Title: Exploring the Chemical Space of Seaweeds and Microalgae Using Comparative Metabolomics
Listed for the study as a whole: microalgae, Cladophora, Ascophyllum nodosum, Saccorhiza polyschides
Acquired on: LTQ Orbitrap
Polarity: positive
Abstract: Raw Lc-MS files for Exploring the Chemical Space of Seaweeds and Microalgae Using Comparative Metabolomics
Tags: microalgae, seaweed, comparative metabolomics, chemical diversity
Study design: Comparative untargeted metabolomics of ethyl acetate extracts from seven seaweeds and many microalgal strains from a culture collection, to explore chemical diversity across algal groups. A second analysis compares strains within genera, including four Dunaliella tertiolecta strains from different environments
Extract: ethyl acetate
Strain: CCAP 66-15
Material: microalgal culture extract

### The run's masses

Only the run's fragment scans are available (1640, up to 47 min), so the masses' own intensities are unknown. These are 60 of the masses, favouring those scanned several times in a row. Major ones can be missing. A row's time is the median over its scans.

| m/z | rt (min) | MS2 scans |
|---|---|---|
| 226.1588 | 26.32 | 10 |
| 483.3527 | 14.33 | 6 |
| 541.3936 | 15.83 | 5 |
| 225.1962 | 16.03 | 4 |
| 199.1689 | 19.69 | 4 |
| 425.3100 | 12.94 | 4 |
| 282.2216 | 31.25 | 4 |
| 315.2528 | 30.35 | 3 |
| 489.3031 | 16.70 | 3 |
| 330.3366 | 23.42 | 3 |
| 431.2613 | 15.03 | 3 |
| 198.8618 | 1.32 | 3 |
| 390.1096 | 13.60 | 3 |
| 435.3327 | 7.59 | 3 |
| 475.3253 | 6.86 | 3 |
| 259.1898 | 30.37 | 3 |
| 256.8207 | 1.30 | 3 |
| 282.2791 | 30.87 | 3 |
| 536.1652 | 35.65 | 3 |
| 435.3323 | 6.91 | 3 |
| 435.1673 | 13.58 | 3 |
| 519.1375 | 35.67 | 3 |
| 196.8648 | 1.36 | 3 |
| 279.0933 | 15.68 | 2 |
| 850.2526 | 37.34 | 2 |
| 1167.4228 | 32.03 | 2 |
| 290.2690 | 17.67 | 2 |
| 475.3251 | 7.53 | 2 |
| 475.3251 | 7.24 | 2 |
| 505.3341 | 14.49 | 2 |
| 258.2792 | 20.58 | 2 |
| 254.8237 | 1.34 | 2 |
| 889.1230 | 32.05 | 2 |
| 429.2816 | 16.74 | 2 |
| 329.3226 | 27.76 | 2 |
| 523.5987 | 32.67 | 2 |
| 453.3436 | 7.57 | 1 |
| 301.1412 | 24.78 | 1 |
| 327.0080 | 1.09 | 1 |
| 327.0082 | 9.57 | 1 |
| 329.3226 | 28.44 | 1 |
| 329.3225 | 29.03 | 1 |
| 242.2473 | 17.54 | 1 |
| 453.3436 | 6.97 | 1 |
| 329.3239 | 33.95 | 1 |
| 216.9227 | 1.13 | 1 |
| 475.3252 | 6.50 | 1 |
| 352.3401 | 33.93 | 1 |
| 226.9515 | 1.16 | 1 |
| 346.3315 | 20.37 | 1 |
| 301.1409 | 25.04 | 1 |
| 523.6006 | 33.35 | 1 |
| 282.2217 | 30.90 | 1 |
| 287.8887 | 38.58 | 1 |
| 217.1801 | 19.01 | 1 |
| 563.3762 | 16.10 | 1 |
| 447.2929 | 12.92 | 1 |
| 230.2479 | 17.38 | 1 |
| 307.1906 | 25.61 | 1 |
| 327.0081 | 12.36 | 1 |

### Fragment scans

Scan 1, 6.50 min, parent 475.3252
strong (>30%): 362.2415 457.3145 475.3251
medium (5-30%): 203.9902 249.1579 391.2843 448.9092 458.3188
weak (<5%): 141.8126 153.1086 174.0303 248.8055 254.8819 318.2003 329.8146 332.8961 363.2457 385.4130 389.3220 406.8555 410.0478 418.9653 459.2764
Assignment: Likely formula C24H44N4O4 ([M+Na]+, ion C24H44N4NaO4+). Another ion of the same compound would help confirm this.
Assigned peaks:
- 249.1579 = C12H22N2NaO2+
- 362.2415 = C18H33N3NaO3+ (C6H11NO lost)
- 457.3145 = C24H42N4NaO3+ (H2O lost)
- 475.3251 = C24H44N4NaO4+ (precursor)

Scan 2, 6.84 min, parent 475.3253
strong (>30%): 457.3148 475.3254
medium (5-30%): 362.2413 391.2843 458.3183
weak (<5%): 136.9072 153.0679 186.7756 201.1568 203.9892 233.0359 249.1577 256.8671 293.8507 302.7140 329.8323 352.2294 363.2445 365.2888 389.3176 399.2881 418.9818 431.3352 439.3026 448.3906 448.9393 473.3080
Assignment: Likely formula C24H44N4O4 ([M+Na]+, ion C24H44N4NaO4+).
Ranked candidates for C24H44N4O4 [M+Na]+:
- O=C1CCCCCNC(=O)CCCCCNC(=O)CCCCCNC(=O)CCCCCN1 (25%)
- CC(C)CC1NC(=O)C(CC(C)C)NC(=O)C(CC(C)C)NC(=O)C(CC(C)C)NC1=O (16%)
- O=C1CCCCC(=O)NCCCCCCNC(=O)CCCCC(=O)NCCCCCCN1 (4%)
- something else (55%)
Assigned peaks:
- 362.2413 = C18H33N3NaO3+ (C6H11NO lost)
- 365.2888 = C18H38N4NaO2+ (C6H6O2 lost)
- 431.3352 = C23H44N4NaO2+ (CO2 lost)
- 457.3148 = C24H42N4NaO3+ (H2O lost)
- 475.3254 = C24H44N4NaO4+ (precursor)

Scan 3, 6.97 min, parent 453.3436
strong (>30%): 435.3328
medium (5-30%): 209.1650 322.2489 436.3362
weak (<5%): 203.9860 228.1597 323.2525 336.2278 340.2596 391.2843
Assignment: Tentatively O=C1CCCCCNC(=O)CCCCCNC(=O)CCCCCNC(=O)CCCCCN1 (C24H44N4O4, [M+H]+). Likely class: Lactams.
Ranked candidates for C24H44N4O4 [M+H]+:
- O=C1CCCCCNC(=O)CCCCCNC(=O)CCCCCNC(=O)CCCCCN1 (65%)
- something else (35%)
Assigned peaks:
- 209.1650 = C12H21N2O+
- 322.2489 = C18H32N3O2+ (C6H13NO2 lost)
- 435.3328 = C24H43N4O3+ (H2O lost)

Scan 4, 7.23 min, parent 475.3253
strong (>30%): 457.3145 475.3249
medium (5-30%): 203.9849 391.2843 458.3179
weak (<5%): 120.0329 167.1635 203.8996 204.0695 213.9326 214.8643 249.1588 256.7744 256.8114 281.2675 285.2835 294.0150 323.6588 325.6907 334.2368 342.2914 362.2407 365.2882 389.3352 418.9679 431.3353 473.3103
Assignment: Likely formula C24H44N4O4 ([M+Na]+, ion C24H44N4NaO4+).
Ranked candidates for C24H44N4O4 [M+Na]+:
- O=C1CCCCCNC(=O)CCCCCNC(=O)CCCCCNC(=O)CCCCCN1 (25%)
- CC(C)CC1NC(=O)C(CC(C)C)NC(=O)C(CC(C)C)NC(=O)C(CC(C)C)NC1=O (16%)
- O=C1CCCCC(=O)NCCCCCCNC(=O)CCCCC(=O)NCCCCCCN1 (4%)
- something else (55%)
Assigned peaks:
- 362.2407 = C18H33N3NaO3+ (C6H11NO lost)
- 365.2882 = C18H38N4NaO2+ (C6H6O2 lost)
- 431.3353 = C23H44N4NaO2+ (CO2 lost)
- 457.3145 = C24H42N4NaO3+ (H2O lost)
- 475.3249 = C24H44N4NaO4+ (precursor)

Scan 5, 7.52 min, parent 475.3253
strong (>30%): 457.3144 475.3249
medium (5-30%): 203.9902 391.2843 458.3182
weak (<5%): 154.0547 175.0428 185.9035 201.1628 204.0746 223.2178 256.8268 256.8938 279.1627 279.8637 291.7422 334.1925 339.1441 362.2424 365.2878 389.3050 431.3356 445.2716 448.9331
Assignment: Likely formula C24H44N4O4 ([M+Na]+, ion C24H44N4NaO4+).
Ranked candidates for C24H44N4O4 [M+Na]+:
- O=C1CCCCCNC(=O)CCCCCNC(=O)CCCCCNC(=O)CCCCCN1 (25%)
- CC(C)CC1NC(=O)C(CC(C)C)NC(=O)C(CC(C)C)NC(=O)C(CC(C)C)NC1=O (16%)
- O=C1CCCCC(=O)NCCCCCCNC(=O)CCCCC(=O)NCCCCCCN1 (4%)
- something else (55%)
Assigned peaks:
- 365.2878 = C18H38N4NaO2+ (C6H6O2 lost)
- 431.3356 = C23H44N4NaO2+ (CO2 lost)
- 457.3144 = C24H42N4NaO3+ (H2O lost)
- 475.3249 = C24H44N4NaO4+ (precursor)

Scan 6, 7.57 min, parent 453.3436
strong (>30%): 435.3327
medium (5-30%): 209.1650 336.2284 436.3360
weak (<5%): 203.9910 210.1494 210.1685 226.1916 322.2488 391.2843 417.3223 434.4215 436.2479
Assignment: Appears at about the same time as scan 5, and the two masses fit one molecule, C24H44N4O4, as [M+Na]+ there and [M+H]+ here. Tentatively O=C1CCCCC(=O)NCCCCCCNC(=O)CCCCC(=O)NCCCCCCN1 (C24H44N4O4, [M+H]+). Likely class: Lactams.
Ranked candidates for C24H44N4O4 [M+H]+:
- O=C1CCCCC(=O)NCCCCCCNC(=O)CCCCC(=O)NCCCCCCN1 (64%)
- O=C1CCCCCNC(=O)CCCCCNC(=O)CCCCCNC(=O)CCCCCN1 (8%)
- something else (28%)
Assigned peaks:
- 209.1650 = C12H21N2O+
- 226.1916 = C12H24N3O+
- 336.2284 = C18H30N3O3+ (C6H15NO lost)
- 435.3327 = C24H43N4O3+ (H2O lost)

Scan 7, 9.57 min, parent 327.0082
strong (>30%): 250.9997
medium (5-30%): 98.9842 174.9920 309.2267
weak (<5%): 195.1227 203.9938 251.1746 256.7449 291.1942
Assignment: Likely formula C9H18Cl3O4P ([M+H]+, ion C9H19Cl3O4P+). Likely class: Organic phosphoric acids and derivatives.

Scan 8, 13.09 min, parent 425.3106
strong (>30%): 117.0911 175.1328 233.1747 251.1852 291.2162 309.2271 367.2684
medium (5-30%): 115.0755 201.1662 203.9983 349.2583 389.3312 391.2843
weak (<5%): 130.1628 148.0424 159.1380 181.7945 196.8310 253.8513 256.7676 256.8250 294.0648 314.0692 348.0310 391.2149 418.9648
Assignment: Tentatively PPG (7), CC(O)COC(C)COC(C)COC(C)COC(C)COC(C)COC(C)CO or a related isomer (C21H44O8, [M+H]+).
Ranked candidates for C21H44O8 [M+H]+:
- PPG (7), CC(O)COC(C)COC(C)COC(C)COC(C)COC(C)COC(C)CO (11%)
- OCCCOCCCOCCCOCCCOCCCOCCCOCCCO (4%)
- something else (85%)
Assigned peaks:
- 115.0755 = C6H11O2+
- 117.0911 = C6H13O2+
- 175.1328 = C9H19O3+
- 233.1747 = C12H25O4+ (C9H20O4 lost)
- 251.1852 = C12H27O5+ (C9H18O3 lost)
- 291.2162 = C15H31O5+ (C6H14O3 lost)
- 309.2271 = C15H33O6+ (C6H12O2 lost)
- 349.2583 = C18H37O6+ (C3H8O2 lost)
- 367.2684 = C18H39O7+ (C3H6O lost)

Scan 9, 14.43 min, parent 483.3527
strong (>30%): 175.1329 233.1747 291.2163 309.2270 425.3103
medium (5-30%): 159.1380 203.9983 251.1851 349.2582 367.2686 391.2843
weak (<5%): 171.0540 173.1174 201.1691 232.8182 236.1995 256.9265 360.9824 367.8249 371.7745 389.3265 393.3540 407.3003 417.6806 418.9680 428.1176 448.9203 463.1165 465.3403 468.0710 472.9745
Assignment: Tentatively PPG (8), CC(O)COC(C)COC(C)COC(C)COC(C)COC(C)COC(C)COC(C)CO (C24H50O9, [M+H]+). Likely class: Organooxygen compounds.
Ranked candidates for C24H50O9 [M+H]+:
- PPG (8), CC(O)COC(C)COC(C)COC(C)COC(C)COC(C)COC(C)COC(C)CO (65%)
- OCCCOCCCOCCCOCCCOCCCOCCCOCCCOCCCO (6%)
- something else (29%)
Assigned peaks:
- 159.1380 = C9H19O2+
- 175.1329 = C9H19O3+
- 233.1747 = C12H25O4+
- 251.1851 = C12H27O5+
- 291.2163 = C15H31O5+ (C9H20O4 lost)
- 309.2270 = C15H33O6+ (C9H18O3 lost)
- 349.2582 = C18H37O6+ (C6H14O3 lost)
- 367.2686 = C18H39O7+ (C6H12O2 lost)
- 407.3003 = C21H43O7+ (C3H8O2 lost)
- 425.3103 = C21H45O8+ (C3H6O lost)

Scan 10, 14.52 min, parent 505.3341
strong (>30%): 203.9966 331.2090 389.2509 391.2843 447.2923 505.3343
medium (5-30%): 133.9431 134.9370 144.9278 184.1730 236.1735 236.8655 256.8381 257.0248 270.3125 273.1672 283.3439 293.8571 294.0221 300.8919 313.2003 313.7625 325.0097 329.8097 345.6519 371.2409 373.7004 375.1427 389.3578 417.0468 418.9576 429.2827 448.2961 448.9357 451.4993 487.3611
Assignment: Tentatively PPG (8), CC(O)COC(C)COC(C)COC(C)COC(C)COC(C)COC(C)COC(C)CO or a related isomer (C24H50O9, [M+Na]+). Another ion of the same compound would help confirm this.
Assigned peaks:
- 273.1672 = C12H26NaO5+
- 331.2090 = C15H32NaO6+ (C9H18O3 lost)
- 371.2409 = C18H36NaO6+ (C6H14O3 lost)
- 389.2509 = C18H38NaO7+ (C6H12O2 lost)
- 429.2827 = C21H42NaO7+ (C3H8O2 lost)
- 447.2923 = C21H44NaO8+ (C3H6O lost)
- 505.3343 = C24H50NaO9+ (precursor)

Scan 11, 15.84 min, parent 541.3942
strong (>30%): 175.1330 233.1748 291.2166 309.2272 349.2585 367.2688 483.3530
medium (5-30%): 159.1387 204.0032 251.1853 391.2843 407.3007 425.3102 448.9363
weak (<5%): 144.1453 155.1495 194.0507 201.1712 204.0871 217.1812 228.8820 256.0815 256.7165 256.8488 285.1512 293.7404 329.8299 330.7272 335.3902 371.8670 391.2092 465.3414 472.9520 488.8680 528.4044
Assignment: [M+H]+ of C27H56O10, probably PPG (9), CC(O)COC(C)COC(C)COC(C)COC(C)COC(C)COC(C)COC(C)COC(C)CO.
Ranked candidates for C27H56O10 [M+H]+:
- PPG (9), CC(O)COC(C)COC(C)COC(C)COC(C)COC(C)COC(C)COC(C)COC(C)CO (74%)
- something else (26%)
Assigned peaks:
- 159.1387 = C9H19O2+
- 175.1330 = C9H19O3+
- 233.1748 = C12H25O4+
- 251.1853 = C12H27O5+
- 291.2166 = C15H31O5+
- 309.2272 = C15H33O6+
- 349.2585 = C18H37O6+ (C9H20O4 lost)
- 367.2688 = C18H39O7+ (C9H18O3 lost)
- 407.3007 = C21H43O7+ (C6H14O3 lost)
- 425.3102 = C21H45O8+ (C6H12O2 lost)
- 465.3414 = C24H49O8+ (C3H8O2 lost)
- 483.3530 = C24H51O9+ (C3H6O lost)

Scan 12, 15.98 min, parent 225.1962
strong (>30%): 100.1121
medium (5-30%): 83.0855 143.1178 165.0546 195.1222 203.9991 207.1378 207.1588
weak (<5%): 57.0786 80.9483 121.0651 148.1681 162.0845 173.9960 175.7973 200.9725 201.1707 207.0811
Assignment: [M+H]+ of C13H24N2O, probably Dicyclohexylurea, O=C(NC1CCCCC1)NC1CCCCC1. Likely class: Organic carbonic acids and derivatives.
Ranked candidates for C13H24N2O [M+H]+:
- Dicyclohexylurea, O=C(NC1CCCCC1)NC1CCCCC1 (78%)
- something else (22%)
Assigned peaks:
- 83.0855 = C6H11+ (*C1CCCCC1)
- 100.1121 = C6H14N+ (*NC1CCCCC1)
- 121.0651 = C8H9O+
- 143.1178 = C7H15N2O+ (*NC(=O)NC1CCCCC1)

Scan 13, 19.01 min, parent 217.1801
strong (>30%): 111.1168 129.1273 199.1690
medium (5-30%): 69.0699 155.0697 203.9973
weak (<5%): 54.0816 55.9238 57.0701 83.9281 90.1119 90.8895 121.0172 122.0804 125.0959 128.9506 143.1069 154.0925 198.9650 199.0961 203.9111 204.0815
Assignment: Likely formula C12H24O3 ([M+H]+, ion C12H25O3+).
Ranked candidates for C12H24O3 [M+H]+:
- CC(C)C(=O)OCC(C)(C)C(O)C(C)C (10%)
- 3-hydroxy-2,4,4-trimethylpentyl 2-methylpropanoate, CC(C)C(=O)OCC(C)C(O)C(C)(C)C (3%)
- something else (87%)
Assigned peaks:
- 69.0699 = C5H9+ (C7H16O3 lost)
- 111.1168 = C8H15+ (C4H10O3 lost)
- 129.1273 = C8H17O+ (C4H8O2 lost)
- 199.1690 = C12H23O2+ (H2O lost)

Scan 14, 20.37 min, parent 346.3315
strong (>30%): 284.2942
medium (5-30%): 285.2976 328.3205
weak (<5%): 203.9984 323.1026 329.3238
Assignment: Tentatively 2-[2-(2-hydroxyethoxy)ethyl-tetradecylamino]ethanol, CCCCCCCCCCCCCCN(CCO)CCOCCO or a related isomer (C20H43NO3, [M+H]+). Likely class: Organonitrogen compounds.
Assigned peaks:
- 284.2942 = C18H38NO+ (C2H6O2 lost)
- 328.3205 = C20H42NO2+ (H2O lost)

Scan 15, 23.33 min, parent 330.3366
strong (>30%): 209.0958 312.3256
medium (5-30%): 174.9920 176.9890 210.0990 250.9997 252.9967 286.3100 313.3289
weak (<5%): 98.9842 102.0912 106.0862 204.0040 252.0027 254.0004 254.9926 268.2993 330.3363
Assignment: Likely formula C20H43NO2 ([M+H]+, ion C20H44NO2+). Much of the strong signal is not assigned to this ion.

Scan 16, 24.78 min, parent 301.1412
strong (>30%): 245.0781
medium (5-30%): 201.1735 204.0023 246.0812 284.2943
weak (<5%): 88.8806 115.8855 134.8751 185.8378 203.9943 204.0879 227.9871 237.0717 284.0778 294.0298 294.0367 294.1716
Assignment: Likely formula C16H22O4 ([M+Na]+, ion C16H22NaO4+). A better scan would help confirm this.
Ranked candidates for C16H22O4 [M+Na]+:
- Diisobutyl phthalate, CC(C)COC(=O)c1ccccc1C(=O)OCC(C)C (16%)
- something else (84%)
Assigned peaks:
- 245.0781 = C12H14NaO4+ (C4H8 lost)

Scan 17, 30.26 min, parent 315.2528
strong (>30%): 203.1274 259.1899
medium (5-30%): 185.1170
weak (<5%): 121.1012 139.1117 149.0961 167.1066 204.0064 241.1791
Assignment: [M+H]+ of C18H34O4, probably Dibutyl sebacate, CCCCOC(=O)CCCCCCCCC(=O)OCCCC.
Ranked candidates for C18H34O4 [M+H]+:
- Dibutyl sebacate, CCCCOC(=O)CCCCCCCCC(=O)OCCCC (87%)
- something else (13%)
Assigned peaks:
- 185.1170 = C10H17O3+ (C8H18O lost)
- 203.1274 = C10H19O4+ (C8H16 lost)
- 259.1899 = C14H27O4+ (*OC(=O)CCCCCCCCC(=O)OCCCC)

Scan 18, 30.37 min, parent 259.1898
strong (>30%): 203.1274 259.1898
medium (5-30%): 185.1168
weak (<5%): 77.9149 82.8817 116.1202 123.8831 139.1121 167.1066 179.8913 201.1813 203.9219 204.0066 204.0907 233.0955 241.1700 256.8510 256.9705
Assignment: Likely formula C14H26O4 ([M+H]+, ion C14H27O4+). A better scan would help confirm this.
Ranked candidates for C14H26O4 [M+H]+:
- dibutyladipate, CCCCOC(=O)CCCCC(=O)OCCCC (8%)
- Diisobutyl adipate, CC(C)COC(=O)CCCCC(=O)OCC(C)C (4%)
- 10-butoxy-10-oxodecanoic acid, CCCCOC(=O)CCCCCCCCC(=O)O (in silico) (3%)
- something else (85%)
Assigned peaks:
- 185.1168 = C10H17O3+ (C4H10O lost)
- 203.1274 = C10H19O4+ (C4H8 lost)
- 259.1898 = C14H27O4+ (precursor)

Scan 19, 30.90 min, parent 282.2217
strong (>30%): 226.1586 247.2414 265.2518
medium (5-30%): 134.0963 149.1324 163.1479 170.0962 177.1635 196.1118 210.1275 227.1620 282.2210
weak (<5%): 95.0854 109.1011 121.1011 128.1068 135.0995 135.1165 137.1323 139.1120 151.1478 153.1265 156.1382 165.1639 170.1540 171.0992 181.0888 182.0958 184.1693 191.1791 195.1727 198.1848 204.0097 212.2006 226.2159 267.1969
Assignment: Likely formula C20H27N ([M+H]+, ion C20H28N+). Much of the strong signal is not assigned to this ion.

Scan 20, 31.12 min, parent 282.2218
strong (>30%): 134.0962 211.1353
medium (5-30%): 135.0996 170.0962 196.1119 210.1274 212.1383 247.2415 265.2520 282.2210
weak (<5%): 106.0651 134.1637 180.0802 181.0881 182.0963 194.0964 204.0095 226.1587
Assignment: Likely formula C20H27N ([M+H]+, ion C20H28N+). Likely class: Benzene and substituted derivatives.
Ranked candidates for C20H27N [M+H]+:
- N-phenyl-4-(2,4,4-trimethylpentan-2-yl)aniline, CC(C)(C)CC(C)(C)c1ccc(Nc2ccccc2)cc1 (32%)
- DBDPA, CC(C)(C)c1ccc(Nc2ccc(C(C)(C)C)cc2)cc1 (4%)
- something else (64%)
Assigned peaks:
- 134.0962 = C9H12N+ (C11H16 lost)
- 170.0962 = C12H12N+ (C8H16 lost)
- 196.1119 = C14H14N+ (C6H14 lost)
- 210.1274 = C15H16N+ (C5H12 lost)
- 211.1353 = C15H17N+•
- 282.2210 = C20H28N+ (precursor)

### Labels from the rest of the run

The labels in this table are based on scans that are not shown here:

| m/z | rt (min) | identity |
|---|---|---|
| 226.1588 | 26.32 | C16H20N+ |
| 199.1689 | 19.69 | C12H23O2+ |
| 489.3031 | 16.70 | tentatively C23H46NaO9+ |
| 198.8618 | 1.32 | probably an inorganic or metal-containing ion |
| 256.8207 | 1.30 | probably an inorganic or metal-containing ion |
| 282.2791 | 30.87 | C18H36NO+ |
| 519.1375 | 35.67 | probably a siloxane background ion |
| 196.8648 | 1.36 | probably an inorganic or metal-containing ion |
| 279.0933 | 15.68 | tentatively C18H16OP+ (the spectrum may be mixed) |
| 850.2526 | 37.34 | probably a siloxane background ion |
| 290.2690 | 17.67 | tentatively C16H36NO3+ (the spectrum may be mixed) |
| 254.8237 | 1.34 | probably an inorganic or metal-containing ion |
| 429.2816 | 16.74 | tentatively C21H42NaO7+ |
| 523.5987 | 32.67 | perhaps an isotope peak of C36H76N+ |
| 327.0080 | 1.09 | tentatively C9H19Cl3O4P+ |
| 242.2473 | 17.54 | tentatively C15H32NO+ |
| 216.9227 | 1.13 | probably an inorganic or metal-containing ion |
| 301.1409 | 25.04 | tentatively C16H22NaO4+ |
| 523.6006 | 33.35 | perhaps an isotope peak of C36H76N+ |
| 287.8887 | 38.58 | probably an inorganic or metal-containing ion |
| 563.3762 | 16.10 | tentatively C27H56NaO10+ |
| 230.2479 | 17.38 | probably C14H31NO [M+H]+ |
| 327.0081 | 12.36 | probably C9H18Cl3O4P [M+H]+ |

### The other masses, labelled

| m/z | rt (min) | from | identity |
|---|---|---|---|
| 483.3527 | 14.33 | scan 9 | tentatively PPG (8), C24H50O9 [M+H]+, usually a lab contaminant |
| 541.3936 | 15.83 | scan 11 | likely PPG (9), C27H56O10 [M+H]+, usually a lab contaminant |
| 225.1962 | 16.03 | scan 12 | likely Dicyclohexylurea, C13H24N2O [M+H]+, usually a lab contaminant |
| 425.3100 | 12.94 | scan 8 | tentatively PPG (7) or an isomer, C21H44O8 [M+H]+, usually a lab contaminant |
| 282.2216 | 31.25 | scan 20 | probably C20H27N [M+H]+ |
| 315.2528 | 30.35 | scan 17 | likely Dibutyl sebacate, C18H34O4 [M+H]+, usually a lab contaminant |
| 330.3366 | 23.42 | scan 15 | probably C20H43NO2 [M+H]+ (the spectrum may be mixed) |
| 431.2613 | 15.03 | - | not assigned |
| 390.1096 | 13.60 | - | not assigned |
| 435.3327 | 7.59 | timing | probably [M+H-H2O]+ of the molecule that gives 453.3436 (tentatively O=C1CCCCC(=O)NCCCCCCNC(=O)CCCCC(=O)NCCCCCCN1), usually a lab contaminant |
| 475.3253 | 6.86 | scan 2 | probably C24H44N4O4 [M+Na]+ |
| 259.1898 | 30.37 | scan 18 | probably C14H26O4 [M+H]+ |
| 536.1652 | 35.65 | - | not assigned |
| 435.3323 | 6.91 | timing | probably [M+H-H2O]+ of the molecule that gives 453.3436 (tentatively O=C1CCCCCNC(=O)CCCCCNC(=O)CCCCCNC(=O)CCCCCN1), usually a lab contaminant |
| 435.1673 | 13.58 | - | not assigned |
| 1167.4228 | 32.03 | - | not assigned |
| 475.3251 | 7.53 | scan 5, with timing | probably [M+Na]+ of the molecule that gives 453.3436 (tentatively O=C1CCCCC(=O)NCCCCCCNC(=O)CCCCC(=O)NCCCCCCN1), usually a lab contaminant |
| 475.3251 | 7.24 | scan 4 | probably C24H44N4O4 [M+Na]+ |
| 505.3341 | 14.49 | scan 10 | tentatively PPG (8) or an isomer, C24H50O9 [M+Na]+, usually a lab contaminant |
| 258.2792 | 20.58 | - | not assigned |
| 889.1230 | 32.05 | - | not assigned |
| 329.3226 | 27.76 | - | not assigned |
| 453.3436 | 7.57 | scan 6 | tentatively O=C1CCCCC(=O)NCCCCCCNC(=O)CCCCC(=O)NCCCCCCN1, C24H44N4O4 [M+H]+, usually a lab contaminant |
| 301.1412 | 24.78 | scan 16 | probably C16H22O4 [M+Na]+ |
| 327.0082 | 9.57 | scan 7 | probably C9H18Cl3O4P [M+H]+ |
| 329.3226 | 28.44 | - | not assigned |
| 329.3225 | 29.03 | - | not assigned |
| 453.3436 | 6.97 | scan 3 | tentatively O=C1CCCCCNC(=O)CCCCCNC(=O)CCCCCNC(=O)CCCCCN1, C24H44N4O4 [M+H]+, usually a lab contaminant |
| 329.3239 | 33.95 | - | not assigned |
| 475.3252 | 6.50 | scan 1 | probably C24H44N4O4 [M+Na]+ |
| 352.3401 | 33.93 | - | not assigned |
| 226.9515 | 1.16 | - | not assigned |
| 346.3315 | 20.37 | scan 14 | tentatively 2-[2-(2-hydroxyethoxy)ethyl-tetradecylamino]ethanol or an isomer, C20H43NO3 [M+H]+, usually a lab contaminant |
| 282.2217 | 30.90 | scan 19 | probably C20H27N [M+H]+ (the spectrum may be mixed) |
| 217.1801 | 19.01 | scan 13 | probably C12H24O3 [M+H]+ |
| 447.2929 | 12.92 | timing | probably [M+Na]+ of the molecule that gives 425.3100 (tentatively PPG (7) or an isomer), usually a lab contaminant |
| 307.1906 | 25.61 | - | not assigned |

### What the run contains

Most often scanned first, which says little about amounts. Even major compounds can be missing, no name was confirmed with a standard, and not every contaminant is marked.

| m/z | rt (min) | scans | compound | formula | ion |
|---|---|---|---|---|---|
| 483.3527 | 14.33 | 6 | tentatively PPG (8), usually a lab contaminant | C24H50O9 | [M+H]+ |
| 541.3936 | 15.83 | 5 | likely PPG (9), usually a lab contaminant | C27H56O10 | [M+H]+ |
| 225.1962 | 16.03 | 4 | likely Dicyclohexylurea, usually a lab contaminant | C13H24N2O | [M+H]+ |
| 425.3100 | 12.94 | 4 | tentatively PPG (7) or an isomer, usually a lab contaminant | C21H44O8 | [M+H]+ |
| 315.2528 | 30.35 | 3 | likely Dibutyl sebacate, usually a lab contaminant | C18H34O4 | [M+H]+ |
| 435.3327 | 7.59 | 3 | tentatively O=C1CCCCC(=O)NCCCCCCNC(=O)CCCCC(=O)NCCCCCCN1, usually a lab contaminant | C24H44N4O4 | probably [M+H-H2O]+ |
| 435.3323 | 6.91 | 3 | tentatively O=C1CCCCCNC(=O)CCCCCNC(=O)CCCCCNC(=O)CCCCCN1, usually a lab contaminant | C24H44N4O4 | probably [M+H-H2O]+ |
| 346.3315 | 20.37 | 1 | tentatively 2-[2-(2-hydroxyethoxy)ethyl-tetradecylamino]ethanol or an isomer, usually a lab contaminant | C20H43NO3 | [M+H]+ |